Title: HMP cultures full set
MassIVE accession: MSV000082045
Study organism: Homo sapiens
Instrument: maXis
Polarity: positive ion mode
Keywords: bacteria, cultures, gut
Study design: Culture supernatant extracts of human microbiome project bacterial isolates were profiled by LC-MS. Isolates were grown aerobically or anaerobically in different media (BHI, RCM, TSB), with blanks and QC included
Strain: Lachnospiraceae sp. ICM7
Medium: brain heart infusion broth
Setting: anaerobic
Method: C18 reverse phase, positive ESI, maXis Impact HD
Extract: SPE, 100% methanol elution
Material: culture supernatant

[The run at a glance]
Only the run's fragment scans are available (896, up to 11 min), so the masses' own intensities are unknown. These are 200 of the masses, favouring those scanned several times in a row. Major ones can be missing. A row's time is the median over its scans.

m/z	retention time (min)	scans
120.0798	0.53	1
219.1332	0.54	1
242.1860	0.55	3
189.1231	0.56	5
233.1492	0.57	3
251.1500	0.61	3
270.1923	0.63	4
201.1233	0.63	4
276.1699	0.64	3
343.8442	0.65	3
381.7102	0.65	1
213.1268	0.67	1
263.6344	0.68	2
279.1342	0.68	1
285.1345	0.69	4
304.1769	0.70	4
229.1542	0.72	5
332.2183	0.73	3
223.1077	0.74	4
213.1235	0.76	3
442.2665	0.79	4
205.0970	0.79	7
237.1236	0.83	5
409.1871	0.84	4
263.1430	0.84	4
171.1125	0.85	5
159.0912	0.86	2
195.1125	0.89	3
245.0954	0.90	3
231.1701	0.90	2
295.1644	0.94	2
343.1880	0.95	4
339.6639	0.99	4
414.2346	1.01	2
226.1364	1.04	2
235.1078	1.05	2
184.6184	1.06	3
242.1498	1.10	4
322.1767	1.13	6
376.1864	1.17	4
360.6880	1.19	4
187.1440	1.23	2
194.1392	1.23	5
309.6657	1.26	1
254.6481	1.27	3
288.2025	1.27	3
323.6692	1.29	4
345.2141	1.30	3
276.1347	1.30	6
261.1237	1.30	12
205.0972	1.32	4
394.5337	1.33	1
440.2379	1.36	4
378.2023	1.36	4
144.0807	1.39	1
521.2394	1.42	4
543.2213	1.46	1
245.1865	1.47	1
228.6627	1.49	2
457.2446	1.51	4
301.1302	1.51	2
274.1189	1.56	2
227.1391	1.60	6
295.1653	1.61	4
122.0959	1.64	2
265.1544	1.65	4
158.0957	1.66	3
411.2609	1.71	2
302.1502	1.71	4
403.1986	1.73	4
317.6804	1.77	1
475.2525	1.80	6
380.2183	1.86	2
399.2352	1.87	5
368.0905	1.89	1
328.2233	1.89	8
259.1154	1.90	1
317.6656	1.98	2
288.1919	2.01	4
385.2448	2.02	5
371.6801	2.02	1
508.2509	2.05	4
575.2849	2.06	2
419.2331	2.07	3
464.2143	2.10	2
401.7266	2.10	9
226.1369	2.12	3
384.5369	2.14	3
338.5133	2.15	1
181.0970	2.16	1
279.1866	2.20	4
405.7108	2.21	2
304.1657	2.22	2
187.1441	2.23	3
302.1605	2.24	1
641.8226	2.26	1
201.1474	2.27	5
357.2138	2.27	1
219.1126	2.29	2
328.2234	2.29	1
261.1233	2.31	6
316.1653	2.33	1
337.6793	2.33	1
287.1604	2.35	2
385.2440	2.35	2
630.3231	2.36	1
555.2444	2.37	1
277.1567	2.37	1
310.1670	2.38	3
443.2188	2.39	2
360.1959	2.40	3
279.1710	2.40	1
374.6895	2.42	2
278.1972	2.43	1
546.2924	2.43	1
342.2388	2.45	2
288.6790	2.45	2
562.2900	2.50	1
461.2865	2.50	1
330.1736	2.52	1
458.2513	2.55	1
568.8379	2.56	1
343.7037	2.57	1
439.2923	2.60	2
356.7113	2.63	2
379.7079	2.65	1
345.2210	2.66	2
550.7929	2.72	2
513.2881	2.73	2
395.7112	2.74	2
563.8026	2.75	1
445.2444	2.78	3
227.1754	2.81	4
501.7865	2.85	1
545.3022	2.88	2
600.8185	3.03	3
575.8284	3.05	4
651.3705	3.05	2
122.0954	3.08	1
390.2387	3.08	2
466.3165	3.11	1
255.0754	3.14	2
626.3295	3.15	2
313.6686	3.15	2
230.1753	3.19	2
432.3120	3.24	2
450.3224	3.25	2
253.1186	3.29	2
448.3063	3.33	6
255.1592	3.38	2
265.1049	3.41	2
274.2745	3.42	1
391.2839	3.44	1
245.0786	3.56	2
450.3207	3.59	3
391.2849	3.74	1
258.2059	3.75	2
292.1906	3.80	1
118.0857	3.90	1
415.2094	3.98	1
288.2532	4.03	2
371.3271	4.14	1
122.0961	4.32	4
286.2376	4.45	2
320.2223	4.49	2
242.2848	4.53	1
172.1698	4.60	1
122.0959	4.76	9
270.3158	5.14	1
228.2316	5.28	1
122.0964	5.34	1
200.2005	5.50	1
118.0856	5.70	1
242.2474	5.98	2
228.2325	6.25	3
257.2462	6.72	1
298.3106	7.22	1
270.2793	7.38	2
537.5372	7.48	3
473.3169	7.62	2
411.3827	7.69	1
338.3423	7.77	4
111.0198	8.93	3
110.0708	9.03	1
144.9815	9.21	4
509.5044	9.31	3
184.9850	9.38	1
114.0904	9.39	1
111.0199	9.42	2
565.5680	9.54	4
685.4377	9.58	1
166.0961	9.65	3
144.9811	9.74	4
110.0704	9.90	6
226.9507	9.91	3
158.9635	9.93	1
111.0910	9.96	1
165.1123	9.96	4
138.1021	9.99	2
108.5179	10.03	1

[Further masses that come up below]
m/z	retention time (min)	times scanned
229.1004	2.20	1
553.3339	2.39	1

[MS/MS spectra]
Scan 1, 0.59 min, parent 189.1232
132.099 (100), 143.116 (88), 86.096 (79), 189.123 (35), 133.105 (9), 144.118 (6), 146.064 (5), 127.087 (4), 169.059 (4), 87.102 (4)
[M+H]+, C8H16N2O3, CC(C)CC(NC(=O)CN)C(=O)O, Gly-Leu [level 2] Stereochemistry is not determined.
Annotated peaks:
- 189.123 C8H17N2O3+ (precursor)
- 143.116 C7H15N2O+
- 86.096 C5H12N+

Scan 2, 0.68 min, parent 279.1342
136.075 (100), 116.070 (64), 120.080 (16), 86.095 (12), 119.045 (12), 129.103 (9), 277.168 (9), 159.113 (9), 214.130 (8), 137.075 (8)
[M+H]+ of C14H18N2O4; probably tyrosyl-proline, NC(Cc1ccc(O)cc1)C(=O)N1CCCC1C(=O)O or a near isomer. Confidence 0.74. Likely class: Carboxylic acids and derivatives.
Annotated peaks:
- 159.113 C7H15N2O2+
- 136.075 C8H10NO+
- 119.045 C3H7N2O3+
- 116.070 C5H10NO2+
- 86.095 C5H12N+
Candidates for C14H18N2O4 [M+H]+, with the chance of each:
- tyrosyl-proline, NC(Cc1ccc(O)cc1)C(=O)N1CCCC1C(=O)O: 43%
- something else: 57%

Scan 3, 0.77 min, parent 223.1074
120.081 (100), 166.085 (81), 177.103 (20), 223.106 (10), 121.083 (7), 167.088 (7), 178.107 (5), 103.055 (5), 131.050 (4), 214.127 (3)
Glycyl-L-phenylalanine, C11H14N2O3, [M+H]+, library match (level 2). SMILES NCC(=O)NC(Cc1ccccc1)C(=O)O.
Annotated peaks:
- 223.106 C11H15N2O3+ (precursor)
- 166.085 C9H12NO2+ (piece *NC(Cc1ccccc1)C(=O)O)
- 103.055 C8H7+

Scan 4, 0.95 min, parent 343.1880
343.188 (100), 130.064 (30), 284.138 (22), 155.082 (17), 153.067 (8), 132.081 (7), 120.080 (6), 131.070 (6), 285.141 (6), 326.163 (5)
[M+H]+ of C17H22N6O2; a weak lead is NC(N)=NCCCC1NC(=O)C(Cc2c[nH]c3ccccc23)NC1=O or something close to it. Confidence 0.57. Likely class: Indoles and derivatives. A better scan would help confirm this.
Annotated peaks:
- 343.188 C17H23N6O2+ (precursor)
- 284.138 C16H18N3O2+
- 132.081 C9H10N+
- 130.064 C9H8N+

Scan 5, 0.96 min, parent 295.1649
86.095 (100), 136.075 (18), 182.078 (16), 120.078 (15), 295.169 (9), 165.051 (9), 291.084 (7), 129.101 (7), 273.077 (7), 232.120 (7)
[M+H]+ of C15H22N2O4; probably H-Leu-Tyr-OH, CC(C)CC(N)C(=O)NC(Cc1ccc(O)cc1)C(=O)O or a near isomer. Confidence 0.76. Likely class: Carboxylic acids and derivatives. A better scan would help confirm this.
Annotated peaks:
- 136.075 C8H10NO+
- 129.101 C6H13N2O+
- 86.095 C5H12N+
Candidates for C15H22N2O4 [M+H]+, with the chance of each:
- H-Leu-Tyr-OH, CC(C)CC(N)C(=O)NC(Cc1ccc(O)cc1)C(=O)O: 24%
- Ile-Tyr, CCC(C)C(N)C(=O)NC(Cc1ccc(O)cc1)C(=O)O: 13%
- something else: 63%

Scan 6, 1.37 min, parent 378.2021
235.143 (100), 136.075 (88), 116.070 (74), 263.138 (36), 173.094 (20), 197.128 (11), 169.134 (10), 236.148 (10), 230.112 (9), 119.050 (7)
[M+H]+ of C19H27N3O5; a weak lead is Tyr-Val-Pro, CC(C)C(NC(=O)C(N)Cc1ccc(O)cc1)C(=O)N1CCCC1C(=O)O or something close to it. Confidence 0.68. Likely class: Carboxylic acids and derivatives.
Annotated peaks:
- 263.138 C14H19N2O3+
- 235.143 C13H19N2O2+
- 230.112 C9H16N3O4+
- 197.128 C10H17N2O2+
- 173.094 C12H13O+
- 169.134 C9H17N2O+
- 136.075 C8H10NO+
- 116.070 C5H10NO2+

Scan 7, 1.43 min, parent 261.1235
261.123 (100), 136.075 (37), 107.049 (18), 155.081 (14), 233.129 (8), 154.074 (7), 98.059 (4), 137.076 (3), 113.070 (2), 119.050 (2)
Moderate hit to cyclo(tyrosyl-prolyl), O=C1C(Cc2ccc(O)cc2)N=C(O)C2CCCN12; C14H16N2O3 as [M+H]+. The formula is firmer than the structure. Belongs to Organic acids and derivatives / Carboxylic acids and derivatives.
Annotated peaks:
- 261.123 C14H17N2O3+ (precursor)
- 155.081 C7H11N2O2+
- 154.074 C7H10N2O2+•
- 136.075 C8H10NO+
- 119.050 C8H7O+
- 113.070 C5H9N2O+
- 107.049 C7H7O+
- 98.059 C5H8NO+

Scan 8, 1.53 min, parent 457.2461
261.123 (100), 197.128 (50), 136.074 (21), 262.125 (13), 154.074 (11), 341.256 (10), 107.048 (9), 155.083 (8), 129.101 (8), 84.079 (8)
[M+H]+ of C24H32N4O5; a weak lead is Mabetailiamide, CC(C)C1NC(=O)C2CCCN2C(=O)C(Cc2ccc(O)cc2)NC(=O)C2CCCN2C1=O or something close to it. Confidence 0.57. Likely class: Carboxylic acids and derivatives.
Annotated peaks:
- 341.256 C22H33N2O+
- 261.123 C14H17N2O3+
- 197.128 C10H17N2O2+
- 154.074 C7H10N2O2+•
- 129.101 C6H13N2O+
- 107.048 C7H7O+
- 84.079 C5H10N+

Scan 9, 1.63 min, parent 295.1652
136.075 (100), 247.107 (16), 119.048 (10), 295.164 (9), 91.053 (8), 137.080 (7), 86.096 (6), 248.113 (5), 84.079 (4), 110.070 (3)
Level 3: C15H22N2O4 | [M+H]+ | H-Tyr-Leu-OH or isomer | NC(Cc1ccc(O)cc1)C(=O)NC(CC(C)C)C(=O)O Ambiguous: H-Tyr-Ile-OH (CCC(C)C(NC(=O)C(N)Cc1ccc(O)cc1)C(=O)O) fits too. Compound class: Organic acids and derivatives / Carboxylic acids and derivatives.
Annotated peaks:
- 295.164 C15H23N2O4+ (precursor)
- 136.075 C8H10NO+
- 119.048 C8H7O+
- 91.053 C7H7+
- 86.096 C5H12N+

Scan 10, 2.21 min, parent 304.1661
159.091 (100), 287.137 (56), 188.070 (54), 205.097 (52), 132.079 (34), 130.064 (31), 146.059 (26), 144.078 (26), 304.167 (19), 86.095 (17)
[M+H]+ of C16H21N3O3; a weak lead is tryptophylvaline, CC(C)C(NC(=O)C(N)Cc1c[nH]c2ccccc12)C(=O)O or something close to it. Confidence 0.56.
Annotated peaks:
- 304.167 C16H22N3O3+ (precursor)
- 287.137 C16H19N2O3+
- 205.097 C11H13N2O2+
- 188.070 C11H10NO2+
- 159.091 C10H11N2+
- 146.059 C9H8NO+
- 132.079 C9H10N+
- 130.064 C9H8N+
- 86.095 C5H12N+

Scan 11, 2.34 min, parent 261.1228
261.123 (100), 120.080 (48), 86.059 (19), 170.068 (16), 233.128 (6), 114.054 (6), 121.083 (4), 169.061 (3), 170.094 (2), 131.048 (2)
Level 3: C14H16N2O3 | [M+H]+ | cyclo(Phe-4-Hyp) or isomer | C1(Cc2ccccc2)NC(=O)C2CC(O)CN2C1=O. Belongs to Carboxylic acids and derivatives.
Annotated peaks:
- 261.123 C14H17N2O3+ (precursor)
- 233.128 C13H17N2O2+
- 170.068 C7H10N2O3+•
- 131.048 C9H7O+
- 114.054 C5H8NO2+

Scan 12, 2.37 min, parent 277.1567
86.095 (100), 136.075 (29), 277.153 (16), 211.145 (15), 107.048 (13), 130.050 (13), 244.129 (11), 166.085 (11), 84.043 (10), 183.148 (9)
[M+H]+ of C15H20N2O3; a weak lead is Cyclo(Tyr-Leu), CC(C)CC1NC(=O)C(Cc2ccc(O)cc2)NC1=O or something close to it. Confidence 0.67.
Annotated peaks:
- 277.153 C15H21N2O3+ (precursor)
- 211.145 C11H19N2O2+
- 166.085 C9H12NO2+
- 136.075 C8H10NO+
- 130.050 C5H8NO3+
- 107.048 C7H7O+
- 86.095 C5H12N+
- 84.043 C4H6NO+
Candidates for C15H20N2O3 [M+H]+, with the chance of each:
- Cyclo(Tyr-Leu), CC(C)CC1NC(=O)C(Cc2ccc(O)cc2)NC1=O: 43%
- CCC(C)C1NC(=O)C(Cc2ccc(O)cc2)NC1=O: 11%
- something else: 46%

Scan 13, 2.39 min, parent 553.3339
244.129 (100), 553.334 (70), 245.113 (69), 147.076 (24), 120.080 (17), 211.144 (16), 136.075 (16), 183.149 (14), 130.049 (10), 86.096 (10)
[M+H]+ of C26H44N6O7; a weak lead is CC(C)CC(N)C(=O)N1CCCC1C(=O)NC(C(=O)N1CCCC1C(=O)NC(CCC(N)=O)C(=O)O)C(C)C or something close to it. Confidence 0.58.
Annotated peaks:
- 553.334 C26H45N6O7+ (precursor)
- 244.129 C10H18N3O4+
- 211.144 C11H19N2O2+
- 183.149 C10H19N2O+
- 147.076 C5H11N2O3+
- 136.075 C8H10NO+
- 130.049 C5H8NO3+
- 86.096 C5H12N+

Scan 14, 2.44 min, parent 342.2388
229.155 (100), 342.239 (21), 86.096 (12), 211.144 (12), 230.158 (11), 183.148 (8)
[M+H]+ of diprotin A (C17H31N3O4); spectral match. CCC(C)C(N)C(=O)N1CCCC1C(=O)NC(C(=O)O)C(C)CC Isomers are not excluded.
Annotated peaks:
- 342.239 C17H32N3O4+ (precursor)
- 229.155 C11H21N2O3+
- 211.144 C11H19N2O2+
- 183.148 C10H19N2O+
- 86.096 C5H12N+

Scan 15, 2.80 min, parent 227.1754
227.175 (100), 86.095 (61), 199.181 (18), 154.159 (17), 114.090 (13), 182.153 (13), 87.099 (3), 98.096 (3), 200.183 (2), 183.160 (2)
[M+H]+ of C12H22N2O2; a weak lead is Cyclo(L-leucyl-leucyl), CC(C)CC1NC(=O)C(CC(C)C)NC1=O or something close to it. Confidence 0.52. Likely class: Carboxylic acids and derivatives.
Annotated peaks:
- 227.175 C12H23N2O2+ (precursor)
- 199.181 C11H23N2O+
- 182.153 C11H20NO+
- 154.159 C10H20N+
- 114.090 C6H12NO+
- 98.096 C6H12N+
- 86.095 C5H12N+

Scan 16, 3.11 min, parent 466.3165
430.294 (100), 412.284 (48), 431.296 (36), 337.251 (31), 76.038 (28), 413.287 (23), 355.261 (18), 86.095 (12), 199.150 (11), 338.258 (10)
[M+H]+ of C26H43NO6; a weak lead is glycohyocholic acid, CC(CCC(=O)NCC(=O)O)C1CCC2C3C(O)C(O)C4CC(O)CCC4(C)C3CCC12C or something close to it. Confidence 0.56. Likely class: Steroids and steroid derivatives.
Annotated peaks:
- 430.294 C26H40NO4+
- 412.284 C26H38NO3+
- 355.261 C24H35O2+
- 338.258 C24H34O+•
- 337.251 C24H33O+
- 76.038 C2H6NO2+

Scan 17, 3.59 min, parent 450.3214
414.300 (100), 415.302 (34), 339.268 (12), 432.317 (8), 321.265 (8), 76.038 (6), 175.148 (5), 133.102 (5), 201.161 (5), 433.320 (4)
Glycoursodeoxycholic acid, CC(CCC(=O)NCC(=O)O)C1CCC2C3C(O)CC4CC(O)CCC4(C)C3CCC12C or a close isomer (C26H43NO5, [M+H]+). Confidence 0.96. Likely class: Steroids and steroid derivatives.
Annotated peaks:
- 414.300 C26H40NO3+
- 339.268 C24H35O+
- 201.161 C15H21+
- 175.148 C13H19+

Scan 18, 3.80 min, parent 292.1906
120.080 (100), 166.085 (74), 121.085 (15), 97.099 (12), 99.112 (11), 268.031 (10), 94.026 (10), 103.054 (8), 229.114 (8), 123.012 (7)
Tentatively Phe-C8:0, CCCCCCCC(=O)NC(Cc1ccccc1)C(=O)O (C17H25NO3, [M+H]+). Confidence 0.59. Likely class: Carboxylic acids and derivatives.
Annotated peaks:
- 166.085 C9H12NO2+
- 103.054 C8H7+
Candidates for C17H25NO3 [M+H]+, with the chance of each:
- Phe-C8:0, CCCCCCCC(=O)NC(Cc1ccccc1)C(=O)O: 59%
- something else: 41%

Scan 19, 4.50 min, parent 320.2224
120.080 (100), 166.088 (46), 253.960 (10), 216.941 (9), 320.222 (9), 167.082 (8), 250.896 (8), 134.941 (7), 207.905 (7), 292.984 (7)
[M+H]+ of C19H29NO3; probably Phe-C10:0, CCCCCCCCCC(=O)NC(Cc1ccccc1)C(=O)O or a near isomer. Confidence 0.75. Likely class: Carboxylic acids and derivatives.
Candidates for C19H29NO3 [M+H]+, with the chance of each:
- Phe-C10:0, CCCCCCCCCC(=O)NC(Cc1ccccc1)C(=O)O: 35%
- 2-(3,7-dimethyloctanoylamino)-3-phenylpropanoic acid, CC(C)CCCC(C)CC(=O)NC(Cc1ccccc1)C(=O)O: 16%
- something else: 49%

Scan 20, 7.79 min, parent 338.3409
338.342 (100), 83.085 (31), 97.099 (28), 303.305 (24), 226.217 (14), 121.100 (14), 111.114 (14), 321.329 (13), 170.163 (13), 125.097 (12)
Likely the lipid FA 22:1 amide (C22H43NO, [M+H]+).

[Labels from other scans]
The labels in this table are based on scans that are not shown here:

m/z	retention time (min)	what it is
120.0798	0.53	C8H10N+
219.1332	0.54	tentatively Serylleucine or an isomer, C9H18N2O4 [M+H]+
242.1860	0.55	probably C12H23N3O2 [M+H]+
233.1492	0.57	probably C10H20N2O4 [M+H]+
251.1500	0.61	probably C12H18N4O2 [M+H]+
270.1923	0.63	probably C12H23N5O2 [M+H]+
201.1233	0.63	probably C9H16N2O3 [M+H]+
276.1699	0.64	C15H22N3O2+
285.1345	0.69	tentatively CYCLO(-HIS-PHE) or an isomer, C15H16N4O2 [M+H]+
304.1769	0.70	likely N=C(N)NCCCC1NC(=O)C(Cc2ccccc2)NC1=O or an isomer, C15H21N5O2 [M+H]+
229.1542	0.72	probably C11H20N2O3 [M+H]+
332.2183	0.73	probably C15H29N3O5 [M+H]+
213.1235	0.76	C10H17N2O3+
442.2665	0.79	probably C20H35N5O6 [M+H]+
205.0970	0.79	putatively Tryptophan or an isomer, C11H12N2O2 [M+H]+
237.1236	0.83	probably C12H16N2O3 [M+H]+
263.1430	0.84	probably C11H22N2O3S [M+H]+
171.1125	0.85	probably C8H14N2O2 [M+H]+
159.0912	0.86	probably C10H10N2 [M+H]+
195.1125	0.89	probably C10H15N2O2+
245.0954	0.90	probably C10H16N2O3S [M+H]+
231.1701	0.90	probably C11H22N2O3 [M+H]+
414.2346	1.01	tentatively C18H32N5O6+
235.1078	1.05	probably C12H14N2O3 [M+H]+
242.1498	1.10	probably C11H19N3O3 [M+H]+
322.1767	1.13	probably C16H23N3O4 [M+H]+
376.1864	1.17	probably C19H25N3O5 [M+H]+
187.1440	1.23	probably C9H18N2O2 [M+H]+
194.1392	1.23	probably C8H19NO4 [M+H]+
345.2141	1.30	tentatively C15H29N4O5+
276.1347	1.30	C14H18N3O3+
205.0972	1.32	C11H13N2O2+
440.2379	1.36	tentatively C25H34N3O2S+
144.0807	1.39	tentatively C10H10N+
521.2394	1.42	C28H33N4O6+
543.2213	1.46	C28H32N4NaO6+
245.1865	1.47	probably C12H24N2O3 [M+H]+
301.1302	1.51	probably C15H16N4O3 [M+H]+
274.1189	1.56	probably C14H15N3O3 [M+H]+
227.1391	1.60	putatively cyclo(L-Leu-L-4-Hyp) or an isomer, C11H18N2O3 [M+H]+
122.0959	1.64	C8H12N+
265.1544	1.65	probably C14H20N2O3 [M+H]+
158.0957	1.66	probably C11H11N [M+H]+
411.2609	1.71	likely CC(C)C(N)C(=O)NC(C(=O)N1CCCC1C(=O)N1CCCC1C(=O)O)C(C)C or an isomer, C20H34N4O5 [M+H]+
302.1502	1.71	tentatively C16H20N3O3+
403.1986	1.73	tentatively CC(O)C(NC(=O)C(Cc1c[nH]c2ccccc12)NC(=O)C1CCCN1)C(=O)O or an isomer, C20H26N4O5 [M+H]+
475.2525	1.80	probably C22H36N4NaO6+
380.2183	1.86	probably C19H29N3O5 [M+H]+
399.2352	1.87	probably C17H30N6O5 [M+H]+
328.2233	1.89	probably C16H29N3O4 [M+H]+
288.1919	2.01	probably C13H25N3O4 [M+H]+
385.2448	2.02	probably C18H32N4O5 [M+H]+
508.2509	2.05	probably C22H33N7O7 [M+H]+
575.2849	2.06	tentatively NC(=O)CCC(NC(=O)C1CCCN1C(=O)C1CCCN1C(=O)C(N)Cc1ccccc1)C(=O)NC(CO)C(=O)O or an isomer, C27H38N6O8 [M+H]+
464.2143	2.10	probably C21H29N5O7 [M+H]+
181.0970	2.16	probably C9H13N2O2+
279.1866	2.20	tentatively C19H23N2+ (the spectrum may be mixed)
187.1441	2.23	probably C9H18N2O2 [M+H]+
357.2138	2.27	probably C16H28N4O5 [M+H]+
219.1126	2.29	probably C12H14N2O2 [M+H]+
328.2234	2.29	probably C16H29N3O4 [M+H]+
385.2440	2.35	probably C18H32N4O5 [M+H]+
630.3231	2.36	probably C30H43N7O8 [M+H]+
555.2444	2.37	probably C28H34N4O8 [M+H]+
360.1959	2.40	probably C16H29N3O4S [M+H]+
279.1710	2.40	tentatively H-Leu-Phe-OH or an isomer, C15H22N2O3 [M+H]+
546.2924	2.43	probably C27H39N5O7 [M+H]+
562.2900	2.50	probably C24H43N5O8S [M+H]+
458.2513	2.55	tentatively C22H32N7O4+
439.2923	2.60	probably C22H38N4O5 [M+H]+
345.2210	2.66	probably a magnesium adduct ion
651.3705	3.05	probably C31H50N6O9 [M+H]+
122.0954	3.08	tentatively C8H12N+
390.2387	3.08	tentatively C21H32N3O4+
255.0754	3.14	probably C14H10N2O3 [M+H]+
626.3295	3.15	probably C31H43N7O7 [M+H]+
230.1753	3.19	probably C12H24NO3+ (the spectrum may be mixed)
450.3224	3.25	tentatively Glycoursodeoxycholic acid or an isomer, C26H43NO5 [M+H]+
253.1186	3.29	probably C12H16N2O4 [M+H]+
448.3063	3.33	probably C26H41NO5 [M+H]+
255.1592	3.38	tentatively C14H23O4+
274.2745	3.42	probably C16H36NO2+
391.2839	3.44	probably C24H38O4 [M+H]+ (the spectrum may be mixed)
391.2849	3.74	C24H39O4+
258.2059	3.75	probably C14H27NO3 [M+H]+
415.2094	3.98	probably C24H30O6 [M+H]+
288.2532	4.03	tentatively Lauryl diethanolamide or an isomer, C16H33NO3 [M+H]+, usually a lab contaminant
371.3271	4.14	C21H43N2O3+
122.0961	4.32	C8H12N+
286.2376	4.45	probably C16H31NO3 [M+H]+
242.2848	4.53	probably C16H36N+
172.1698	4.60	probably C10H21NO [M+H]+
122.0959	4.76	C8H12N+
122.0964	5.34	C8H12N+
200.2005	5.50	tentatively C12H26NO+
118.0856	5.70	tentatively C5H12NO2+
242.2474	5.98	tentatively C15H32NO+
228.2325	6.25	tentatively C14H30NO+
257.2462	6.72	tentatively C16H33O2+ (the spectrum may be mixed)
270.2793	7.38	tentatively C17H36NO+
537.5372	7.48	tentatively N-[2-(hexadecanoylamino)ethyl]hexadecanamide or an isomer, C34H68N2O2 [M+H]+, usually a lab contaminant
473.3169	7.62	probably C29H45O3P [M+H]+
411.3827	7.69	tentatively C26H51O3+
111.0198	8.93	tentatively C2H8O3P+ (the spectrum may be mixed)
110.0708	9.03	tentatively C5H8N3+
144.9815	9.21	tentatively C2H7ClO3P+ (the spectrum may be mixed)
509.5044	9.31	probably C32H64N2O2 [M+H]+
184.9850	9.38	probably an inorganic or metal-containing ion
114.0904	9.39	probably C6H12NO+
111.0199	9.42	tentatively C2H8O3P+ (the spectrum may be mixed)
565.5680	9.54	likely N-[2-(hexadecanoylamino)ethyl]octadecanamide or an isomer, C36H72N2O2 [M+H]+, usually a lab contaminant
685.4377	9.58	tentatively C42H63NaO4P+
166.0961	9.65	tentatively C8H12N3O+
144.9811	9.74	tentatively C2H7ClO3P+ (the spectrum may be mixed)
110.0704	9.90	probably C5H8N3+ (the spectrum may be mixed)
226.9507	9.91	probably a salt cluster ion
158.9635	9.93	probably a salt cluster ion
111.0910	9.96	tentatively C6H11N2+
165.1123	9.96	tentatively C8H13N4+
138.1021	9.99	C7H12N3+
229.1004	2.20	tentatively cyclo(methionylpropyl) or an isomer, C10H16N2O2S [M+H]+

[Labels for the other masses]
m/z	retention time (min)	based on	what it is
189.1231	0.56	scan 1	putatively Gly-Leu or an isomer, C8H16N2O3 [M+H]+
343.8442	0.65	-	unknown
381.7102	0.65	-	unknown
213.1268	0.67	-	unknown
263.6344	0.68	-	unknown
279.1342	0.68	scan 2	likely tyrosyl-proline or an isomer, C14H18N2O4 [M+H]+
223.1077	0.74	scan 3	putatively Glycyl-L-phenylalanine, C11H14N2O3 [M+H]+
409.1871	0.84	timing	probably [2M+H]+ of the molecule that gives 205.0970 (putatively Tryptophan or an isomer)
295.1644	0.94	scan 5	likely H-Leu-Tyr-OH or an isomer, C15H22N2O4 [M+H]+
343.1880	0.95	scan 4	tentatively NC(N)=NCCCC1NC(=O)C(Cc2c[nH]c3ccccc23)NC1=O or an isomer, C17H22N6O2 [M+H]+
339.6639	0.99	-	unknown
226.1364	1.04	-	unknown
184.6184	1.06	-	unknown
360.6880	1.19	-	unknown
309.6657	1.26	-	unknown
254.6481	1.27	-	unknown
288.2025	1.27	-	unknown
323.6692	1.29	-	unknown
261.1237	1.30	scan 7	tentatively cyclo(tyrosyl-prolyl) or an isomer, C14H16N2O3 [M+H]+
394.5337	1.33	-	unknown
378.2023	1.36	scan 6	tentatively Tyr-Val-Pro or an isomer, C19H27N3O5 [M+H]+
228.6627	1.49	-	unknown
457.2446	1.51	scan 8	tentatively Mabetailiamide or an isomer, C24H32N4O5 [M+H]+
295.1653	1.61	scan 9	tentatively H-Tyr-Leu-OH or an isomer, C15H22N2O4 [M+H]+
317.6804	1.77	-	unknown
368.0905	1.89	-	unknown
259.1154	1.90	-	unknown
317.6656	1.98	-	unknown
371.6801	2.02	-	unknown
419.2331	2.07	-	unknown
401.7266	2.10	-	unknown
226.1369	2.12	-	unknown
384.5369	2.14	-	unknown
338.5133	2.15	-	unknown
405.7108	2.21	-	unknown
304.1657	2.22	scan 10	tentatively tryptophylvaline or an isomer, C16H21N3O3 [M+H]+
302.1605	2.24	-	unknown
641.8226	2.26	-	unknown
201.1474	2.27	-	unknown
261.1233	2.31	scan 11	tentatively cyclo(Phe-4-Hyp) or an isomer, C14H16N2O3 [M+H]+
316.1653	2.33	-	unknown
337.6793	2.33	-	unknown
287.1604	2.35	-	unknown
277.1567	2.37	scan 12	tentatively Cyclo(Tyr-Leu) or an isomer, C15H20N2O3 [M+H]+
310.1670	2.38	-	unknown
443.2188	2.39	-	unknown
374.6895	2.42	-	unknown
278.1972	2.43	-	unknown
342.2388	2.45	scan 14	putatively diprotin A or an isomer, C17H31N3O4 [M+H]+
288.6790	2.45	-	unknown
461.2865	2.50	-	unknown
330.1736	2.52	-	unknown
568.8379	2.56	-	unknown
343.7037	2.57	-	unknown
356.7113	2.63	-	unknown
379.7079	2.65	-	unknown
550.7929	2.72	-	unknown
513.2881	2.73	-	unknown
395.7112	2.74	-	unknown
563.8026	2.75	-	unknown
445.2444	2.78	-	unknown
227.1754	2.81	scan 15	tentatively Cyclo(L-leucyl-leucyl) or an isomer, C12H22N2O2 [M+H]+
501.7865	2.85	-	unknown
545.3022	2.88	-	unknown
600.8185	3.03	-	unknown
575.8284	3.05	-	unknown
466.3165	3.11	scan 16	tentatively glycohyocholic acid or an isomer, C26H43NO6 [M+H]+
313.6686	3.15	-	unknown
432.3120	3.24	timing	probably [M+H-H2O]+ of the molecule that gives 450.3224 (tentatively Glycoursodeoxycholic acid or an isomer)
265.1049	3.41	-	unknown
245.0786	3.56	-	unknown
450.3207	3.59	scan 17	Glycoursodeoxycholic acid or an isomer, C26H43NO5 [M+H]+
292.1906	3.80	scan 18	tentatively Phe-C8:0, C17H25NO3 [M+H]+
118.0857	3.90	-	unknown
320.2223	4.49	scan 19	likely Phe-C10:0 or an isomer, C19H29NO3 [M+H]+
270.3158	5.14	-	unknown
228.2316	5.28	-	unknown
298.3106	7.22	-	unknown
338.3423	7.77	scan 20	likely FA 22:1 amide, C22H43NO [M+H]+, usually a lab contaminant
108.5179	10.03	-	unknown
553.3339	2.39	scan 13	tentatively CC(C)CC(N)C(=O)N1CCCC1C(=O)NC(C(=O)N1CCCC1C(=O)NC(CCC(N)=O)C(=O)O)C(C)C or an isomer, C26H44N6O7 [M+H]+

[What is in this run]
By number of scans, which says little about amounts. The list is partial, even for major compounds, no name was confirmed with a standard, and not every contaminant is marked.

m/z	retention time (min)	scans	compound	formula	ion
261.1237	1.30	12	tentatively cyclo(tyrosyl-prolyl) or an isomer	C14H16N2O3	[M+H]+
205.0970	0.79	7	putatively Tryptophan or an isomer	C11H12N2O2	[M+H]+
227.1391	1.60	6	putatively cyclo(L-Leu-L-4-Hyp) or an isomer	C11H18N2O3	[M+H]+
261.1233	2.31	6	tentatively cyclo(Phe-4-Hyp) or an isomer	C14H16N2O3	[M+H]+
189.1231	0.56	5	putatively Gly-Leu or an isomer	C8H16N2O3	[M+H]+
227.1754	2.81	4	tentatively Cyclo(L-leucyl-leucyl) or an isomer	C12H22N2O2	[M+H]+
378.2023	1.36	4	tentatively Tyr-Val-Pro or an isomer	C19H27N3O5	[M+H]+
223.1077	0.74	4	putatively Glycyl-L-phenylalanine	C11H14N2O3	[M+H]+
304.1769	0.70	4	likely N=C(N)NCCCC1NC(=O)C(Cc2ccccc2)NC1=O or an isomer	C15H21N5O2	[M+H]+
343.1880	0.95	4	tentatively NC(N)=NCCCC1NC(=O)C(Cc2c[nH]c3ccccc23)NC1=O or an isomer	C17H22N6O2	[M+H]+
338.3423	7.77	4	likely FA 22:1 amide, usually a lab contaminant	C22H43NO	[M+H]+
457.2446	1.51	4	tentatively Mabetailiamide or an isomer	C24H32N4O5	[M+H]+
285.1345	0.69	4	tentatively CYCLO(-HIS-PHE) or an isomer	C15H16N4O2	[M+H]+
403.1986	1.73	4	tentatively CC(O)C(NC(=O)C(Cc1c[nH]c2ccccc12)NC(=O)C1CCCN1)C(=O)O or an isomer	C20H26N4O5	[M+H]+
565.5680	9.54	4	likely N-[2-(hexadecanoylamino)ethyl]octadecanamide or an isomer, usually a lab contaminant	C36H72N2O2	[M+H]+
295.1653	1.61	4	tentatively H-Tyr-Leu-OH or an isomer	C15H22N2O4	[M+H]+
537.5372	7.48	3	tentatively N-[2-(hexadecanoylamino)ethyl]hexadecanamide or an isomer, usually a lab contaminant	C34H68N2O2	[M+H]+
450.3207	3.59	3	Glycoursodeoxycholic acid or an isomer	C26H43NO5	[M+H]+
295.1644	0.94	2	likely H-Leu-Tyr-OH or an isomer	C15H22N2O4	[M+H]+
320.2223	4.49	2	likely Phe-C10:0 or an isomer	C19H29NO3	[M+H]+
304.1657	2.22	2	tentatively tryptophylvaline or an isomer	C16H21N3O3	[M+H]+
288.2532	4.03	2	tentatively Lauryl diethanolamide or an isomer, usually a lab contaminant	C16H33NO3	[M+H]+
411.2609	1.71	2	likely CC(C)C(N)C(=O)NC(C(=O)N1CCCC1C(=O)N1CCCC1C(=O)O)C(C)C or an isomer	C20H34N4O5	[M+H]+
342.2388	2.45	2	putatively diprotin A or an isomer	C17H31N3O4	[M+H]+
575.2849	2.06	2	tentatively NC(=O)CCC(NC(=O)C1CCCN1C(=O)C1CCCN1C(=O)C(N)Cc1ccccc1)C(=O)NC(CO)C(=O)O or an isomer	C27H38N6O8	[M+H]+
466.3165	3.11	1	tentatively glycohyocholic acid or an isomer	C26H43NO6	[M+H]+
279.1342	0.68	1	likely tyrosyl-proline or an isomer	C14H18N2O4	[M+H]+
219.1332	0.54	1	tentatively Serylleucine or an isomer	C9H18N2O4	[M+H]+
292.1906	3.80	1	tentatively Phe-C8:0	C17H25NO3	[M+H]+
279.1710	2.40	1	tentatively H-Leu-Phe-OH or an isomer	C15H22N2O3	[M+H]+
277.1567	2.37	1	tentatively Cyclo(Tyr-Leu) or an isomer	C15H20N2O3	[M+H]+
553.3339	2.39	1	tentatively CC(C)CC(N)C(=O)N1CCCC1C(=O)NC(C(=O)N1CCCC1C(=O)NC(CCC(N)=O)C(=O)O)C(C)C or an isomer	C26H44N6O7	[M+H]+
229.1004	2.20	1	tentatively cyclo(methionylpropyl) or an isomer	C10H16N2O2S	[M+H]+